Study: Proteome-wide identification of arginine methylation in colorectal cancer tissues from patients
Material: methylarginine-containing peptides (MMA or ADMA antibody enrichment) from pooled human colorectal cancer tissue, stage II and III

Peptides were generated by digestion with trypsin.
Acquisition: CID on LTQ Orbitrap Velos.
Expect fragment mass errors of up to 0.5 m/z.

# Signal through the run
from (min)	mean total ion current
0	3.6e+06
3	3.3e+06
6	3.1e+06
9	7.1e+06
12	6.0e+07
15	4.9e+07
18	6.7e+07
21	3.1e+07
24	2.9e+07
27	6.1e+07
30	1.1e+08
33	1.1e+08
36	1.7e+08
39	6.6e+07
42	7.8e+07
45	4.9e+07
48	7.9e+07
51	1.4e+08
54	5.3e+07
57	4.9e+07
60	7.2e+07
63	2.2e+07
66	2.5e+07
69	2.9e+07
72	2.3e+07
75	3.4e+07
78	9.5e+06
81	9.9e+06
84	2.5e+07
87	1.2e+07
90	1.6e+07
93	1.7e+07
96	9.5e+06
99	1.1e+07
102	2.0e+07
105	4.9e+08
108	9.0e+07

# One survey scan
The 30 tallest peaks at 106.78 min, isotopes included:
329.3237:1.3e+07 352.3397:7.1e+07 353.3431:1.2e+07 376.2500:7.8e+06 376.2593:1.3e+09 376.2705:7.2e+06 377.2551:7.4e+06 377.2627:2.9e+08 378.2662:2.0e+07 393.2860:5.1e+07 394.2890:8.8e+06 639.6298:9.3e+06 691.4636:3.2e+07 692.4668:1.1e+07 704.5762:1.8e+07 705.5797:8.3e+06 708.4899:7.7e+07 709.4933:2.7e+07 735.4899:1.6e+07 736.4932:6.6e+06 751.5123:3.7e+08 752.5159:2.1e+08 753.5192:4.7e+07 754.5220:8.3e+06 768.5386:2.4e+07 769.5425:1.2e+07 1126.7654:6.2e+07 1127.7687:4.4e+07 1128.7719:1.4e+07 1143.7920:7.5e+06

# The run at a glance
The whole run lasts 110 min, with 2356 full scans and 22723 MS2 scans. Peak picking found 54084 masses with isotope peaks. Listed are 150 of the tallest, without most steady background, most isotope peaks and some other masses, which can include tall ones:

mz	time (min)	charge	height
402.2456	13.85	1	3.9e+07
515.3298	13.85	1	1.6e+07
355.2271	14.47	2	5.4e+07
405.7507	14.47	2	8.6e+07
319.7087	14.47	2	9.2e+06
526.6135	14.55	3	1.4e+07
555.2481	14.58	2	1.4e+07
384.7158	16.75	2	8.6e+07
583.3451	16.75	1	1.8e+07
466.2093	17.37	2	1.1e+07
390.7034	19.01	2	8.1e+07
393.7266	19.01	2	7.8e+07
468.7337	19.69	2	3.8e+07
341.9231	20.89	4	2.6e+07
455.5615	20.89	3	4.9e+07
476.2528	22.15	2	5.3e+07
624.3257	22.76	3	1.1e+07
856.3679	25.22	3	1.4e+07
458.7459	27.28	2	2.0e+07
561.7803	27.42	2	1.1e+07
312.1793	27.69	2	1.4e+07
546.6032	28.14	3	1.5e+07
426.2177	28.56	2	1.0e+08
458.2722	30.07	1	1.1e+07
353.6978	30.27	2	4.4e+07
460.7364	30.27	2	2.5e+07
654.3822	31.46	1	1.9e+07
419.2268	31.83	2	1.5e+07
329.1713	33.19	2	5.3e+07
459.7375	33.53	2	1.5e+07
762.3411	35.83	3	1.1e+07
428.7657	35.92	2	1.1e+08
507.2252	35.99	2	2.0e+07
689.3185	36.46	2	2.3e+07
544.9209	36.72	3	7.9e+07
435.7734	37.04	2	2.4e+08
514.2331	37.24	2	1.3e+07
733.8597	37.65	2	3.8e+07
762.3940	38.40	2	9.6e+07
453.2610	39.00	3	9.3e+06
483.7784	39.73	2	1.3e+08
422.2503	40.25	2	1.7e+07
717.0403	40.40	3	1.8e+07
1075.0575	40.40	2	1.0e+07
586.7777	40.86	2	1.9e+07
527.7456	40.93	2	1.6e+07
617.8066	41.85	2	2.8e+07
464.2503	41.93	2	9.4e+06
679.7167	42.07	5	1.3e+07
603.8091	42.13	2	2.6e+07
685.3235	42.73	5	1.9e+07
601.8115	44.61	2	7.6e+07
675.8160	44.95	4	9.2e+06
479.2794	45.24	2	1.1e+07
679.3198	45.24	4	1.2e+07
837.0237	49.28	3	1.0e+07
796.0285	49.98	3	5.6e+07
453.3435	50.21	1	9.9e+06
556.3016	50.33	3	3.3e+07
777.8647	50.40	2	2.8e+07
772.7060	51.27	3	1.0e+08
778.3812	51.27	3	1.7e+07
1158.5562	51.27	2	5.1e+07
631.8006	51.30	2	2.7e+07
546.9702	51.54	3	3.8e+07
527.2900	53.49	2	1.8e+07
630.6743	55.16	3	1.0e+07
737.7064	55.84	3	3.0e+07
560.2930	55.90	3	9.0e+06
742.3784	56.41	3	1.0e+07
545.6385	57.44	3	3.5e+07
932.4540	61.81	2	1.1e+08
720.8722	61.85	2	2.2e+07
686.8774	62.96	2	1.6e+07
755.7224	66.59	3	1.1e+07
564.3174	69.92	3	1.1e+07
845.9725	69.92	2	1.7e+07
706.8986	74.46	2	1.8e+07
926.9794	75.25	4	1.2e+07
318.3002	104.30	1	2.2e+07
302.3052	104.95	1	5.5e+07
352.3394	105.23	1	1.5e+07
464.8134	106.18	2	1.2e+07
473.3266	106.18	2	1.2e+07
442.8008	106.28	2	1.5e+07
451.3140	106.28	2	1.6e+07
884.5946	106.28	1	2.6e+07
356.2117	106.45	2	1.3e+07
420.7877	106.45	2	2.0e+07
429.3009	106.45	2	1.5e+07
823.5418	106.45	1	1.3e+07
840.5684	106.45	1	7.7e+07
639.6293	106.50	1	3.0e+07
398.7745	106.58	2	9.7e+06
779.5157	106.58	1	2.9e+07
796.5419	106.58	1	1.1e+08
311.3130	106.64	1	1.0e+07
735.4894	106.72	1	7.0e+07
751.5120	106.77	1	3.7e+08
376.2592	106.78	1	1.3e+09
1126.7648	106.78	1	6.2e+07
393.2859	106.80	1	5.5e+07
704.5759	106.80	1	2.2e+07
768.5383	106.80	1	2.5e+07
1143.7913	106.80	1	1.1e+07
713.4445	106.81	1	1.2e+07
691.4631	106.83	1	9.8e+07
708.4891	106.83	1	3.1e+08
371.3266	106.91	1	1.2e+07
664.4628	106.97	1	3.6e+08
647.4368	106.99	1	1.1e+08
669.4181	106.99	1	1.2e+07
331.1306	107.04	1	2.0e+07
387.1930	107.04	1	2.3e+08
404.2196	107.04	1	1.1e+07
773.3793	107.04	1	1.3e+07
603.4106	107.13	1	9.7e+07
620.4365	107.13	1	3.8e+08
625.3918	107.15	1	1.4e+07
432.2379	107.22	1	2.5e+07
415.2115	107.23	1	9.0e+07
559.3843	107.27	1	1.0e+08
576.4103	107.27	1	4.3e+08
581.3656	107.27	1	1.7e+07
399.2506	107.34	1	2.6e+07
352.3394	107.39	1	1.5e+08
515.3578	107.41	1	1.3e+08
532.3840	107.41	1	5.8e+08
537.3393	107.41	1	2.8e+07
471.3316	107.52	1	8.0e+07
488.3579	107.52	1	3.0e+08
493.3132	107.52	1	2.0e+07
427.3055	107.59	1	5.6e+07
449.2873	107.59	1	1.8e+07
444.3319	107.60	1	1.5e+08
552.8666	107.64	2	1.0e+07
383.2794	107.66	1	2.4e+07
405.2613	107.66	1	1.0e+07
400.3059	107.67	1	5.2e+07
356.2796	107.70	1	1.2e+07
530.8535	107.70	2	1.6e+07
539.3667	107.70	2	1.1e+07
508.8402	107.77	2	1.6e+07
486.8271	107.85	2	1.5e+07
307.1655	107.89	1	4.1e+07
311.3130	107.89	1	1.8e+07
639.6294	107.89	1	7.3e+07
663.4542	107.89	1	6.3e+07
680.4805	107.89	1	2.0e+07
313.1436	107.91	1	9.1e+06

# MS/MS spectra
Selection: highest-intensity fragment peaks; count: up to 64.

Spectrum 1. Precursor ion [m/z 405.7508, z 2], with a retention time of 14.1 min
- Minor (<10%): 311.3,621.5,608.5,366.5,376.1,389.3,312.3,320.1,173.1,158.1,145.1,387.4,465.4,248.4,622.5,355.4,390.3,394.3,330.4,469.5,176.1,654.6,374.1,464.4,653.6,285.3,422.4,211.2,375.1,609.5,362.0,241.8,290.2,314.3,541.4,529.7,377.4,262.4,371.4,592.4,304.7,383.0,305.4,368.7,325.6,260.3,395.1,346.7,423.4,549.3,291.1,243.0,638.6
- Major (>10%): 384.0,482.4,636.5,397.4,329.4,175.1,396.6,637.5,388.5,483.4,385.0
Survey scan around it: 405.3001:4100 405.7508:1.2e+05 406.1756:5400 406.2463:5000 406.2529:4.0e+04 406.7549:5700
Interpreted peaks:
175.1,y(1) +R
482.4,y(4) +PPL
173.1,b(2) +TA
329.4,b(3) +R
636.5,b(6) +PPL
158.1,y(1)-NH3
621.5,y(5)-NH3
145.1,a(2)
608.5,a(6)
311.3,b(3)-H2O or y(5)-NH3++
396.6,parent-H2O++
483.4,y(4) isotope
622.5,y(5)-NH3 isotope
637.5,b(6) isotope
Sequence: TARPPLR (confidence 98%)

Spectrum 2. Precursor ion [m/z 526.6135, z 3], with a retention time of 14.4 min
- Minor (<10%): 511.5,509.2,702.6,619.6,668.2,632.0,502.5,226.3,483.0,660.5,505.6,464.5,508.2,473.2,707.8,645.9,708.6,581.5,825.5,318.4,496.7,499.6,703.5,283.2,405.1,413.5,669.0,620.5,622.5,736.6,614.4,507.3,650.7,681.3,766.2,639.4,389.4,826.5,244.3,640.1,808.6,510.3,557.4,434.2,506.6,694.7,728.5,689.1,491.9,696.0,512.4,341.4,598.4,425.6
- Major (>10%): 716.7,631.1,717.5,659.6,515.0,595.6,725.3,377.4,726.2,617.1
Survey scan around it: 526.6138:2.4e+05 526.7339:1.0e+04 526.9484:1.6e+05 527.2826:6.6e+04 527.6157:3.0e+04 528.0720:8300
Interpreted peaks:
557.4,y(6)
614.4,y(7) +G
825.5,y(9) +PN
377.4,b(8)++
511.5,b(11)++ +PNG
595.6,b(13)++ +PA
631.1,b(14)++ +A
659.6,b(15)++ +G
716.7,b(16)++ +N
509.2,b(6)-NH3
510.3,b(6)-NH3 isotope
826.5,y(9) isotope
Sequence: [Acetyl]-AGR[Methyl]GGAARPNGPAAGNK (confidence 85%); else [Acetyl]-AGRGGAAR[Methyl]PNGPAAGNK (confidence 15%)
Positional isomers that this scan does not fully resolve.
From: Ras-related protein Rab-5C (RAB5C, P51148)

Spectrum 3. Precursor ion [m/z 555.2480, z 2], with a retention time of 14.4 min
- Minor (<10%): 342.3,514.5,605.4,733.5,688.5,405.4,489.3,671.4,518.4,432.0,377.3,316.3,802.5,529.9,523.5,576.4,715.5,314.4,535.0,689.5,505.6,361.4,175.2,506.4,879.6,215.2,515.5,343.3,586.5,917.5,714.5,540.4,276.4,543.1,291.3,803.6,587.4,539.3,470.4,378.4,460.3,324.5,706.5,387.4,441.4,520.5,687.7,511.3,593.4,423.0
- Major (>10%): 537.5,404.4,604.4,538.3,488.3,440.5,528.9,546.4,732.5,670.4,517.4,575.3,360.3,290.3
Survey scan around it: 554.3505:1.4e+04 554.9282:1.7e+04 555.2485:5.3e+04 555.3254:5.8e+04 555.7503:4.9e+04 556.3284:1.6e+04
Interpreted peaks:
175.2,y(1) +R
290.3,y(2) +D
404.4,y(3) +N
517.4,y(4) +L
604.4,y(5) +S
732.5,y(6) +Q
440.5,y(7)++ +M[Oxidation]
715.5,y(6)-NH3
360.3,b(3)-H2O
488.3,b(4)-H2O
575.3,b(5)-H2O
688.5,b(6)-H2O
802.5,b(7)-H2O
546.4,parent-H2O++
361.4,b(3)-H2O isotope
405.4,y(3) isotope
518.4,y(4) isotope
605.4,y(5) isotope
733.5,y(6) isotope
803.6,b(7)-H2O isotope
Sequence: ETM[Oxidation]QSLNDR (confidence 99%)
From: Keratin, type I cytoskeletal 18 (KRT18, P05783) (or a close relative)

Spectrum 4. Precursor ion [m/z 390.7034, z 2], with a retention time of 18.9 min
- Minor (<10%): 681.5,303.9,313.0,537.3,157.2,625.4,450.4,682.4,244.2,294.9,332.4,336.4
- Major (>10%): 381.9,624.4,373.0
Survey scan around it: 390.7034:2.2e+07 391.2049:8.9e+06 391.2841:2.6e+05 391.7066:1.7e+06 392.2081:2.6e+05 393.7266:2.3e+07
Interpreted peaks:
336.4,y(2) +FR[Methyl]
450.4,y(3) +N
537.3,y(4) +S
624.4,y(5) +S
313.0,y(5)++
681.5,y(6) +G
157.2,b(2) +VG
244.2,b(3) +S
303.9,y(5)-H2O++
381.9,parent-H2O++
625.4,y(5) isotope
682.4,y(6) isotope
Sequence: VGSSNFR[Methyl] (confidence 99%)
From: Keratin, type II cytoskeletal 8 (KRT8, P05787) (or a close relative)

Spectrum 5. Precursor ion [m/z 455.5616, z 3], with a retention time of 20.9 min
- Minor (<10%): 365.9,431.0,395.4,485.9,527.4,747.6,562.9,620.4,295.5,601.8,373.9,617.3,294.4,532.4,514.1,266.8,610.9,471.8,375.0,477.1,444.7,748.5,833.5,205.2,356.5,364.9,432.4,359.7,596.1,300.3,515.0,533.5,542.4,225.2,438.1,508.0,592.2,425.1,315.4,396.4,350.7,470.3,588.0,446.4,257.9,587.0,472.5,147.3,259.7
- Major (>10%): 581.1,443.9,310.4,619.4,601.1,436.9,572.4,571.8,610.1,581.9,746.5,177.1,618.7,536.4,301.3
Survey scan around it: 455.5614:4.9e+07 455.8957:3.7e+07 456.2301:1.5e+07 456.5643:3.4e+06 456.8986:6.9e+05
Interpreted peaks:
294.4,y(2) +FK
395.4,y(3) +T
532.4,y(4) +H
619.4,y(5) +S
310.4,y(5)++
581.1,y(11)++
436.9,y(12)+++ +F
205.2,b(2) +GF
432.4,b(4) +GR[Methyl]
617.3,b(7) +GGA
746.5,b(8) +E
373.9,b(8)++
833.5,b(9) +S
485.9,b(10)++ +H
536.4,b(11)++ +T
610.1,b(12)++ +F
571.8,y(11)-H2O++
601.1,b(12)-H2O++
177.1,a(2)
396.4,y(3) isotope
620.4,y(5) isotope
747.6,b(8) isotope
Sequence: GFGR[Methyl]GGAESHTFK (confidence 99%)
From: Cysteine-rich protein 1 (CRIP1, P50238)

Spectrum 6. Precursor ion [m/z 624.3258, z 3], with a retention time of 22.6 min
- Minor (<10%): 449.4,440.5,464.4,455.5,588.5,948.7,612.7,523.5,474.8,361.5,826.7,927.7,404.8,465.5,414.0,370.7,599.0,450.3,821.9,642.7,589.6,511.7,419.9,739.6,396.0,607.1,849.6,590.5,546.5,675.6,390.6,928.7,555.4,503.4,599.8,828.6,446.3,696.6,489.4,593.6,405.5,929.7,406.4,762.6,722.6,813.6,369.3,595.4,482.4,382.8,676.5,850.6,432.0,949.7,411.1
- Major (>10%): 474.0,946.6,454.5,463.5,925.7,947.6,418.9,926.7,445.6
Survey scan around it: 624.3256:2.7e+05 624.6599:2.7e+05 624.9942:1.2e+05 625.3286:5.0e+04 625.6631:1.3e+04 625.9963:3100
Interpreted peaks:
588.5,y(6)
675.6,y(7) +S
849.6,y(9) +SS
946.6,y(10) +P
474.0,y(10)++
739.6,b(8)
826.7,b(9) +S
925.7,b(10) +V
463.5,b(10)++
599.0,b(13)++ +PSS
440.5,b(4)-NH3
454.5,b(10)-H2O++
850.6,y(9) isotope
926.7,b(10) isotope
947.6,y(10) isotope
Sequence: TQGR[Methyl]GGPASVPSSSPGTSVK (confidence 90%)
From: Cytoplasmic dynein 1 light intermediate chain 2 (DYNC1LI2, O43237)

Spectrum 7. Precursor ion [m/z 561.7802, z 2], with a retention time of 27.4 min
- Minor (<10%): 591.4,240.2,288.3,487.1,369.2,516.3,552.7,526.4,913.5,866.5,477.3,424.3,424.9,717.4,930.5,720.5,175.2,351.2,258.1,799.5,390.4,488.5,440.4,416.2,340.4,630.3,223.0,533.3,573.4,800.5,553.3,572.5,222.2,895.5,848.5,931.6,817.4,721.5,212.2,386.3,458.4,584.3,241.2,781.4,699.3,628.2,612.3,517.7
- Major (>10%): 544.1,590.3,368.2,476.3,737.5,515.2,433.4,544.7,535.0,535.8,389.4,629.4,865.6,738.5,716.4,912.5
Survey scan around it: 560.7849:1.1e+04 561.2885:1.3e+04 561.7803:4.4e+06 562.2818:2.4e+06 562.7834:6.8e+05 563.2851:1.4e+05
Interpreted peaks:
175.2,y(1) +R
288.3,y(2) +I
389.4,y(3) +T
476.3,y(4) +S
590.3,y(5) +N
737.5,y(6) +F
865.6,y(7) +Q
433.4,y(7)++
258.1,b(2) +EQ
533.3,b(4) +QF
573.4,y(5)-NH3
720.5,y(6)-NH3
240.2,b(2)-H2O
368.2,b(3)-H2O
515.2,b(4)-H2O
629.4,b(5)-H2O
716.4,b(6)-H2O
930.5,b(8)-H2O
390.4,y(3) isotope
477.3,y(4) isotope
591.4,y(5) isotope
721.5,y(6)-NH3 isotope
738.5,y(6) isotope
866.5,y(7) isotope
Sequence: EQQFNSTIR (confidence 99%)

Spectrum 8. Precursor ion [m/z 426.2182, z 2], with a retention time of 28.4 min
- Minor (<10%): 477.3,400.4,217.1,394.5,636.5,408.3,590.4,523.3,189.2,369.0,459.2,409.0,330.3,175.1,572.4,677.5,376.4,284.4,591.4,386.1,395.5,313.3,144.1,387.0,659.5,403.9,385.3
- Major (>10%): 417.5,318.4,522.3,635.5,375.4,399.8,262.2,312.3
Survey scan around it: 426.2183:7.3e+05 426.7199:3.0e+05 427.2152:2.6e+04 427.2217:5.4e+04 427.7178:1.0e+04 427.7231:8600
Interpreted peaks:
175.1,y(1) +R
262.2,y(2) +S
375.4,y(3) +I
522.3,y(4) +M[Oxidation]
635.5,y(5) +L
318.4,y(5)++
369.0,y(6)++ +T
217.1,b(2) +DT
330.3,b(3) +L
477.3,b(4) +M[Oxidation]
590.4,b(5) +I
677.5,b(6) +S
312.3,b(3)-H2O
459.2,b(4)-H2O
572.4,b(5)-H2O
189.2,a(2)
417.5,parent-H2O++
376.4,y(3) isotope
523.3,y(4) isotope
591.4,b(5) isotope
636.5,y(5) isotope
Sequence: DTLM[Oxidation]ISR (confidence 99%)

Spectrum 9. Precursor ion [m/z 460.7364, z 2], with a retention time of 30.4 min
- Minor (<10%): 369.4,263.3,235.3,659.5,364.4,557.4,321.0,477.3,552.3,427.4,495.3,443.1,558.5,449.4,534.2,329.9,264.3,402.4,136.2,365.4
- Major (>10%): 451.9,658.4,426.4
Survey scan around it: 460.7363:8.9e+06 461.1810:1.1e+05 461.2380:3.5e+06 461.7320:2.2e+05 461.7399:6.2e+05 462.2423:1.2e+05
Interpreted peaks:
369.4,y(3) +PPR
426.4,y(4) +G
557.4,y(5) +M
658.4,y(6) +T
263.3,b(2) +VY
364.4,b(3) +T
495.3,b(4) +M
552.3,b(5) +G
477.3,b(4)-H2O
235.3,a(2)
451.9,parent-H2O++
136.2,imm Y
365.4,b(3) isotope
427.4,y(4) isotope
558.5,y(5) isotope
659.5,y(6) isotope
Sequence: VYTMGPPR (confidence 98%)

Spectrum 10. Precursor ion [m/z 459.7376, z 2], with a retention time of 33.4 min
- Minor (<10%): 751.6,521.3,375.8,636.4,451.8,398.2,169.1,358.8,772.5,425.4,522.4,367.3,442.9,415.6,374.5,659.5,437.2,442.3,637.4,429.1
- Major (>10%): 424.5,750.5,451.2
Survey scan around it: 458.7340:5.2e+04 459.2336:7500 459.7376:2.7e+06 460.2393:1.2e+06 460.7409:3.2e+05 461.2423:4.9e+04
Interpreted peaks:
521.3,y(4)
636.4,y(5) +D
750.5,y(6) +N
375.8,y(6)++
424.5,y(7)++ +P
169.1,b(2) +AP
398.2,b(4) +ND
772.5,b(7) +FNL
522.4,y(4) isotope
637.4,y(5) isotope
751.6,y(6) isotope
Sequence: APNDFNLK (confidence 99%)
From: Glycogen phosphorylase, muscle form (PYGM, P11217)

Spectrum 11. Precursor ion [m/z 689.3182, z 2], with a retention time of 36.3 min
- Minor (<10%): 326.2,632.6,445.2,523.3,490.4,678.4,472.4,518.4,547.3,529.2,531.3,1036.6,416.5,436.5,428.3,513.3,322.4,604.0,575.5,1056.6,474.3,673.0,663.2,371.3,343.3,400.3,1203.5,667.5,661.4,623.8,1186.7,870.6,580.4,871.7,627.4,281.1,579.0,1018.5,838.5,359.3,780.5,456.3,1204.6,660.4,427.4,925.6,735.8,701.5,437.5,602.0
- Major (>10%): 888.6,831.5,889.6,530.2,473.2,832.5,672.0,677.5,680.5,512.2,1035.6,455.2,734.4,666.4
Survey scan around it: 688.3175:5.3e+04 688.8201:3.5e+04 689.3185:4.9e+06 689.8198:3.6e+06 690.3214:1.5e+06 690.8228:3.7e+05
Interpreted peaks:
322.4,y(2) +FR
436.5,y(3) +N
523.3,y(4) +S
580.4,y(5) +G
677.5,y(6) +P
734.4,y(7) +G
831.5,y(8) +P
416.5,y(8)++
888.6,y(9) +G
445.2,y(9)++
1035.6,y(10) +F
518.4,y(10)++
575.5,y(11)++ +N
604.0,y(12)++ +G
632.6,y(13)++ +G
343.3,b(5)
490.4,b(6) +F
547.3,b(7) +G
701.5,b(9) +PG
1056.6,b(13)
1203.5,b(14) +F
660.4,y(6)-NH3
870.6,y(9)-H2O
1018.5,y(10)-NH3
326.2,b(5)-NH3
472.4,b(6)-H2O
473.2,b(6)-NH3
627.4,b(8)-NH3
780.5,b(10)-H2O
838.5,b(11)-NH3
1186.7,b(14)-NH3
680.5,parent-H2O++
437.5,y(3) isotope
474.3,b(6)-NH3 isotope
678.4,y(6) isotope
832.5,y(8) isotope
889.6,y(9) isotope
1036.6,y(10) isotope
1204.6,b(14) isotope
Sequence: GGGGNFGPGPGSNFR (confidence 99%)
From: Heterogeneous nuclear ribonucleoproteins A2/B1 (HNRNPA2B1, P22626)

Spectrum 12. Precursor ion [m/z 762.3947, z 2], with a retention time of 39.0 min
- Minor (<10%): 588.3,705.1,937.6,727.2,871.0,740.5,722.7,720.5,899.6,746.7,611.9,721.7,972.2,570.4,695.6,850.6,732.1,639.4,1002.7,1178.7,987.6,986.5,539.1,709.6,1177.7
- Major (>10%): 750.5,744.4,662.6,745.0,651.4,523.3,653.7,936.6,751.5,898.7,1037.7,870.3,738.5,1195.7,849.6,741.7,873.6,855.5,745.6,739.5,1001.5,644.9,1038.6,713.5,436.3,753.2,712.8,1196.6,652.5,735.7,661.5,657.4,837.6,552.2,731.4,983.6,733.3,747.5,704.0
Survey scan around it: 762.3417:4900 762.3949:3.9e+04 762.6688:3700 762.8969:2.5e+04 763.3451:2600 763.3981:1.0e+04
Interpreted peaks:
436.3,y(3) +FNR
523.3,y(4) +S
651.4,y(5) +Q
750.5,y(6) +V
849.6,y(7) +V
936.6,y(8) +S
1037.7,y(9) +T
1195.7,y(11) +GT
662.6,y(12)++ +Q
588.3,b(6)
873.6,b(9) +SVV
1001.5,b(10) +Q
1177.7,y(11)-H2O
1178.7,y(11)-NH3
570.4,b(6)-H2O
657.4,b(7)-H2O
855.5,b(9)-H2O
983.6,b(10)-H2O
652.5,y(5) isotope
751.5,y(6) isotope
850.6,y(7) isotope
937.6,y(8) isotope
1002.7,b(10) isotope
1038.6,y(9) isotope
1196.6,y(11) isotope
Sequence: VTQGTTSVVQSFNR (confidence 99%)

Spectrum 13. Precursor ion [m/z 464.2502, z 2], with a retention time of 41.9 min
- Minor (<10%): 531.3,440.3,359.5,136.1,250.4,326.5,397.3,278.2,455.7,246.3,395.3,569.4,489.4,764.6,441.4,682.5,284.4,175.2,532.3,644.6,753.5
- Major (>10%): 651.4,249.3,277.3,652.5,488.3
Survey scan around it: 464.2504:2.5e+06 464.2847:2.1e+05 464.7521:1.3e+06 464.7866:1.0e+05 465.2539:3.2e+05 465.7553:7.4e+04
Interpreted peaks:
175.2,y(1) +R
246.3,y(2) +A
359.5,y(3) +I
488.3,y(4) +E
651.4,y(5) +Y
326.5,y(5)++
764.6,y(6) +L
277.3,b(2) +YL
440.3,b(3) +Y
569.4,b(4) +E
682.5,b(5) +I
753.5,b(6) +A
249.3,a(2)
441.4,b(3) isotope
489.4,y(4) isotope
652.5,y(5) isotope
Sequence: YLYEIAR (confidence 99%)
From: Albumin (ALB, P02769, Bos taurus), a common contaminant

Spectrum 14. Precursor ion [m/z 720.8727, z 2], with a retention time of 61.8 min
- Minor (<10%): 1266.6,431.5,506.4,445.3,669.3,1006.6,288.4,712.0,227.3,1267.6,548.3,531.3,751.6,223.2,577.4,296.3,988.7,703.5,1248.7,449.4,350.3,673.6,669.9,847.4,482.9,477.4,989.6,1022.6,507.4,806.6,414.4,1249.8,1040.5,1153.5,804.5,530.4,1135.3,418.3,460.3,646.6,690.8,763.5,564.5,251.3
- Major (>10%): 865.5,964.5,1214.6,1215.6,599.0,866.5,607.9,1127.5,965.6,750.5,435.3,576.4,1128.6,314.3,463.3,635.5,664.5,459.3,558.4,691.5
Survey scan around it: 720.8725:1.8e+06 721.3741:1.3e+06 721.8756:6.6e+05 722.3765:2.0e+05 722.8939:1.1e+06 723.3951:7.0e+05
Interpreted peaks:
288.4,y(2) +IR
435.3,y(3) +F
506.4,y(4) +A
635.5,y(5) +E
750.5,y(6) +D
865.5,y(7) +D
964.5,y(8) +V
482.9,y(8)++
1127.5,y(9) +Y
564.5,y(9)++
1214.6,y(10) +S
607.9,y(10)++
664.5,y(11)++ +L
227.3,b(2) +LL
314.3,b(3) +S
477.4,b(4) +Y
576.4,b(5) +V
691.5,b(6) +D
806.6,b(7) +D
1006.6,b(9) +EA
1153.5,b(10) +F
1266.6,b(11) +I
418.3,y(3)-NH3
847.4,y(7)-H2O
599.0,y(10)-H2O++
296.3,b(3)-H2O
459.3,b(4)-H2O
558.4,b(5)-H2O
988.7,b(9)-H2O
1248.7,b(11)-H2O
449.4,a(4)
712.0,parent-H2O++
507.4,y(4) isotope
577.4,b(5) isotope
751.6,y(6) isotope
866.5,y(7) isotope
965.6,y(8) isotope
989.6,b(9)-H2O isotope
1128.6,y(9) isotope
1215.6,y(10) isotope
1249.8,b(11)-H2O isotope
1267.6,b(11) isotope
Sequence: LLSYVDDEAFIR (confidence 99%)
From: Glycogen phosphorylase, muscle form (PYGM, P00489, Oryctolagus cuniculus), a common contaminant

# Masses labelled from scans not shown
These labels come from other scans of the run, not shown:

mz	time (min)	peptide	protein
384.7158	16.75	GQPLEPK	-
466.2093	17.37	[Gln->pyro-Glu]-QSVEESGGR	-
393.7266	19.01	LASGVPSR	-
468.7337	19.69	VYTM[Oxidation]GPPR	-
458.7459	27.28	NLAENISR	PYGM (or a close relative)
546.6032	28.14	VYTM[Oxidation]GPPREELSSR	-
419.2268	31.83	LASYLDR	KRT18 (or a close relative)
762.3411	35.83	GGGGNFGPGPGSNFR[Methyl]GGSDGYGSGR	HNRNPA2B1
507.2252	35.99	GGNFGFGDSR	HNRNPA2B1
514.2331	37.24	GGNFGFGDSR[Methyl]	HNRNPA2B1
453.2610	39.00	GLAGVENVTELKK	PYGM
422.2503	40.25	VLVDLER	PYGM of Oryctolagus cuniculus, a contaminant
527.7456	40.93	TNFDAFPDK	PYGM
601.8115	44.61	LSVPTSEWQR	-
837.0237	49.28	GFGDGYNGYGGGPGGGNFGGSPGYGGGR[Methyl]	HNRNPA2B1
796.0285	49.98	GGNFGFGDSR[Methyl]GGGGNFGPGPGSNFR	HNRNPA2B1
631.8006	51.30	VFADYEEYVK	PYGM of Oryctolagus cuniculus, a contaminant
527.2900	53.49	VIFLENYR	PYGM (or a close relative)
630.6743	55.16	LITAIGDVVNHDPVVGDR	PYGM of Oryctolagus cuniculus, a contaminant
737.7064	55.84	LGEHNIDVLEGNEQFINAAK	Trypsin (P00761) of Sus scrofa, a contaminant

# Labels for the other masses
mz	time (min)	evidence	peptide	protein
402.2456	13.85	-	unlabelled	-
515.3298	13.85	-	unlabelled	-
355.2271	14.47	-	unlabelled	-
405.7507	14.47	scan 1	TARPPLR	-
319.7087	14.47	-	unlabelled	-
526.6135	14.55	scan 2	[Acetyl]-AGR[Methyl]GGAARPNGPAAGNK (site uncertain)	RAB5C
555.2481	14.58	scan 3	ETM[Oxidation]QSLNDR	KRT18 (or a close relative)
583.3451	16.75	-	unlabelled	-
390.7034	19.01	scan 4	VGSSNFR[Methyl]	KRT8 (or a close relative)
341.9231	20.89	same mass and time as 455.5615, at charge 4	GFGR[Methyl]GGAESHTFK	CRIP1
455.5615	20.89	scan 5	GFGR[Methyl]GGAESHTFK	CRIP1
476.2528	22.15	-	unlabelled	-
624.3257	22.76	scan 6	TQGR[Methyl]GGPASVPSSSPGTSVK	DYNC1LI2
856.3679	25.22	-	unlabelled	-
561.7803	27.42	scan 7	EQQFNSTIR	-
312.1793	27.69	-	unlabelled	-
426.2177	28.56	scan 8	DTLM[Oxidation]ISR	-
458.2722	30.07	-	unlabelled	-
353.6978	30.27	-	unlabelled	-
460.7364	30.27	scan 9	VYTMGPPR	-
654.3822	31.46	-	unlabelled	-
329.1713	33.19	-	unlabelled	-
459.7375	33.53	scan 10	APNDFNLK	PYGM
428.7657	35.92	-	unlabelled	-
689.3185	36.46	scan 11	GGGGNFGPGPGSNFR	HNRNPA2B1
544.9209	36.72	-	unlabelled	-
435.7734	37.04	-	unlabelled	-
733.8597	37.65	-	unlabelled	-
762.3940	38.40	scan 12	VTQGTTSVVQSFNR	-
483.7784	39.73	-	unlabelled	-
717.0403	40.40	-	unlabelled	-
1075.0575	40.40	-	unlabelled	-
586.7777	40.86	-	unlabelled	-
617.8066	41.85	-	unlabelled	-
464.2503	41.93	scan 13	YLYEIAR	ALB of Bos taurus, a contaminant
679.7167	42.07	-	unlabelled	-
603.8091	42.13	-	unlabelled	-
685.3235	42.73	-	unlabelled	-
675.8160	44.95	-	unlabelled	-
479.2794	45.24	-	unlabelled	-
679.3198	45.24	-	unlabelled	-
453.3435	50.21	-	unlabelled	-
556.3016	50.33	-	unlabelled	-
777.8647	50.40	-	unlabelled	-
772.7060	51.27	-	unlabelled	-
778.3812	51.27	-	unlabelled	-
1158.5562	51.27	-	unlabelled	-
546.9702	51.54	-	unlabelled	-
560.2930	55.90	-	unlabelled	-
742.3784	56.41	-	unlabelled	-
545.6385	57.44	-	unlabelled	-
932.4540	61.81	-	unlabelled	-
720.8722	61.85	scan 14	LLSYVDDEAFIR	PYGM of Oryctolagus cuniculus, a contaminant
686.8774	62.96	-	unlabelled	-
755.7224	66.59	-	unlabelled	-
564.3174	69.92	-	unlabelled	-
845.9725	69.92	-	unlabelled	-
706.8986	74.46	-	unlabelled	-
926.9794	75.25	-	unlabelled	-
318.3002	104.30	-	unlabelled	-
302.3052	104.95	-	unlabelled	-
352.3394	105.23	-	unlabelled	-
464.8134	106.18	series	probably an ethoxylated polymer, in a series 44.026 Da apart in neutral mass	-
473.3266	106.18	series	probably an ethoxylated polymer, in a series 44.026 Da apart in neutral mass	-
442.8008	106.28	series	probably an ethoxylated polymer, in a series 44.026 Da apart in neutral mass	-
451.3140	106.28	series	probably an ethoxylated polymer, in a series 44.026 Da apart in neutral mass	-
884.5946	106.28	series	probably an ethoxylated polymer, in a series 44.026 Da apart in neutral mass	-
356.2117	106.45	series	probably an ethoxylated polymer, in a series 44.026 Da apart in neutral mass	-
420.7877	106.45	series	probably an ethoxylated polymer, in a series 44.026 Da apart in neutral mass	-
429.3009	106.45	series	probably an ethoxylated polymer, in a series 44.026 Da apart in neutral mass	-
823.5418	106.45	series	probably an ethoxylated polymer, in a series 44.026 Da apart in neutral mass	-
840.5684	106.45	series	probably an ethoxylated polymer, in a series 44.026 Da apart in neutral mass	-
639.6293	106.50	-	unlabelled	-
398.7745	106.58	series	probably an ethoxylated polymer, in a series 44.026 Da apart in neutral mass	-
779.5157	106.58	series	probably an ethoxylated polymer, in a series 44.026 Da apart in neutral mass	-
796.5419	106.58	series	probably an ethoxylated polymer, in a series 44.026 Da apart in neutral mass	-
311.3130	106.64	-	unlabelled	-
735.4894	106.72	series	probably an ethoxylated polymer, in a series 44.026 Da apart in neutral mass	-
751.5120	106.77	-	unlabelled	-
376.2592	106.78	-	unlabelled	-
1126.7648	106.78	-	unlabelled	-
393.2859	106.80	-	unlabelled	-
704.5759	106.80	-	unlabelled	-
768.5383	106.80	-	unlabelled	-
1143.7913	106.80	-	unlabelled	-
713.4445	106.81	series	probably an ethoxylated polymer, in a series 44.026 Da apart in neutral mass	-
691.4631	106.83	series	probably an ethoxylated polymer, in a series 44.026 Da apart in neutral mass	-
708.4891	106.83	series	probably an ethoxylated polymer, in a series 44.026 Da apart in neutral mass	-
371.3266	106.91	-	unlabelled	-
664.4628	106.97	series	probably an ethoxylated polymer, in a series 44.026 Da apart in neutral mass	-
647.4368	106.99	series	probably an ethoxylated polymer, in a series 44.026 Da apart in neutral mass	-
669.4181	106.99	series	probably an ethoxylated polymer, in a series 44.026 Da apart in neutral mass	-
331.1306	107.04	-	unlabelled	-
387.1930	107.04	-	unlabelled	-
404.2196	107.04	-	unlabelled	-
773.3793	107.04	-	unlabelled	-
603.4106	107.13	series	probably an ethoxylated polymer, in a series 44.026 Da apart in neutral mass	-
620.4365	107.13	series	probably an ethoxylated polymer, in a series 44.026 Da apart in neutral mass	-
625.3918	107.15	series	probably an ethoxylated polymer, in a series 44.026 Da apart in neutral mass	-
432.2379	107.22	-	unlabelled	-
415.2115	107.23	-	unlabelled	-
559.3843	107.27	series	probably an ethoxylated polymer, in a series 44.026 Da apart in neutral mass	-
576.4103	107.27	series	probably an ethoxylated polymer, in a series 44.026 Da apart in neutral mass	-
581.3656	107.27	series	probably an ethoxylated polymer, in a series 44.026 Da apart in neutral mass	-
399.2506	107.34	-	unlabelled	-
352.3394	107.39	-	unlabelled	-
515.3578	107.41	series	probably an ethoxylated polymer, in a series 44.026 Da apart in neutral mass	-
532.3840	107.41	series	probably an ethoxylated polymer, in a series 44.026 Da apart in neutral mass	-
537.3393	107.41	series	probably an ethoxylated polymer, in a series 44.026 Da apart in neutral mass	-
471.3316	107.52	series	probably an ethoxylated polymer, in a series 44.026 Da apart in neutral mass	-
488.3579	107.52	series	probably an ethoxylated polymer, in a series 44.026 Da apart in neutral mass	-
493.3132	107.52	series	probably an ethoxylated polymer, in a series 44.026 Da apart in neutral mass	-
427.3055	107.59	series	probably an ethoxylated polymer, in a series 44.026 Da apart in neutral mass	-
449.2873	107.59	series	probably an ethoxylated polymer, in a series 44.026 Da apart in neutral mass	-
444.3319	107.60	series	probably an ethoxylated polymer, in a series 44.026 Da apart in neutral mass	-
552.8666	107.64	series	probably an ethoxylated polymer, in a series 44.026 Da apart in neutral mass	-
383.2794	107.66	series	probably an ethoxylated polymer, in a series 44.026 Da apart in neutral mass	-
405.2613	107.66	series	probably an ethoxylated polymer, in a series 44.026 Da apart in neutral mass	-
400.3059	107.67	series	probably an ethoxylated polymer, in a series 44.026 Da apart in neutral mass	-
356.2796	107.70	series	probably an ethoxylated polymer, in a series 44.026 Da apart in neutral mass	-
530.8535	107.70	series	probably an ethoxylated polymer, in a series 44.026 Da apart in neutral mass	-
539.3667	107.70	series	probably an ethoxylated polymer, in a series 44.026 Da apart in neutral mass	-
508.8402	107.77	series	probably an ethoxylated polymer, in a series 44.026 Da apart in neutral mass	-
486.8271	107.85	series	probably an ethoxylated polymer, in a series 44.026 Da apart in neutral mass	-
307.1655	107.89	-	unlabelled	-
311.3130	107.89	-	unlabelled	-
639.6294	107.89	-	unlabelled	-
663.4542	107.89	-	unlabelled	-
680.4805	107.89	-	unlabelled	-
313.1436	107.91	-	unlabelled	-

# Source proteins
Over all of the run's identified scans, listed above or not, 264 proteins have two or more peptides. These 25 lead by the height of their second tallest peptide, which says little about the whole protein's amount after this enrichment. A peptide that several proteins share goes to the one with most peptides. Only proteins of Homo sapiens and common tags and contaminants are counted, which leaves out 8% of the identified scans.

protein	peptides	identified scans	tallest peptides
Heterogeneous nuclear ribonucleoproteins A2/B1 (HNRNPA2B1, P22626)	41	119	6.2e+07 5.6e+07 2.3e+07
Trypsin (P00761, Sus scrofa), a common contaminant	18	34	1.2e+08 3.0e+07 2.2e+07
Alcohol dehydrogenase 1 (ADH1, P00330, Saccharomyces cerevisiae), a common contaminant	36	48	2.4e+07 2.2e+07 2.1e+07
Glycogen phosphorylase, muscle form (PYGM, P00489, Oryctolagus cuniculus), a common contaminant	28	48	2.7e+07 2.2e+07 1.7e+07
Glycogen phosphorylase, muscle form (PYGM, P11217)	72	133	2.0e+07 1.8e+07 1.6e+07
Keratin, type I cytoskeletal 18 (KRT18, P05783)	9	35	1.5e+07 1.4e+07 8.6e+06
Albumin (ALB, P02769, Bos taurus), a common contaminant	68	119	1.4e+07 9.4e+06 7.5e+06
Enolase 1 (ENO1, P00924, Saccharomyces cerevisiae), a common contaminant	30	43	9.1e+06 8.7e+06 7.9e+06
Heterogeneous nuclear ribonucleoprotein H3 (HNRNPH3, P31942)	16	71	6.6e+06 4.5e+06 3.6e+05
Keratin, type I cytoskeletal 19 (KRT19, P08727)	16	23	4.0e+06 3.5e+06 2.7e+06
Splicing factor, proline- and glutamine-rich (SFPQ, P23246)	16	27	6.3e+06 3.0e+06 1.4e+06
Heat shock 70 kDa protein 1A (HSPA1A, P0DMV8)	32	59	4.5e+06 2.9e+06 2.2e+06
Heterogeneous nuclear ribonucleoprotein A/B (HNRNPAB, Q99729)	18	26	2.9e+06 2.5e+06 1.4e+06
Heterogeneous nuclear ribonucleoprotein A1 (HNRNPA1, P09651)	15	26	7.1e+06 2.0e+06 4.4e+05
RNA-binding protein EWS (EWSR1, Q01844)	16	32	2.1e+06 1.6e+06 1.3e+06
Cysteine-rich protein 1 (CRIP1, P50238)	3	8	4.9e+07 1.6e+06 1.2e+05
TATA-binding protein-associated factor 2N (TAF15, Q92804)	16	20	2.2e+06 1.3e+06 6.6e+05
Far upstream element-binding protein 2 (KHSRP, Q92945)	28	39	3.1e+06 1.2e+06 7.7e+05
Heterogeneous nuclear ribonucleoprotein D0 (HNRNPD, Q14103)	15	22	1.2e+06 1.0e+06 9.4e+05
Cytoplasmic dynein 1 light intermediate chain 2 (DYNC1LI2, O43237)	6	7	1.1e+07 9.8e+05 1.6e+04
Small nuclear ribonucleoprotein-associated proteins B and B' (SNRPB, P14678)	8	15	1.1e+06 8.9e+05 8.2e+05
Heterogeneous nuclear ribonucleoprotein K (HNRNPK, P61978)	22	30	9.2e+05 8.5e+05 3.9e+05
Immunoglobulin kappa variable 4-1 (IGKV4-1, P06312)	3	6	2.0e+06 8.3e+05 6.3e+04
THO complex subunit 4 (ALYREF, Q86V81)	11	21	3.0e+06 7.9e+05 5.3e+05
RNA-binding motif protein, X chromosome (RBMX, P38159)	11	28	1.5e+06 7.8e+05 7.0e+05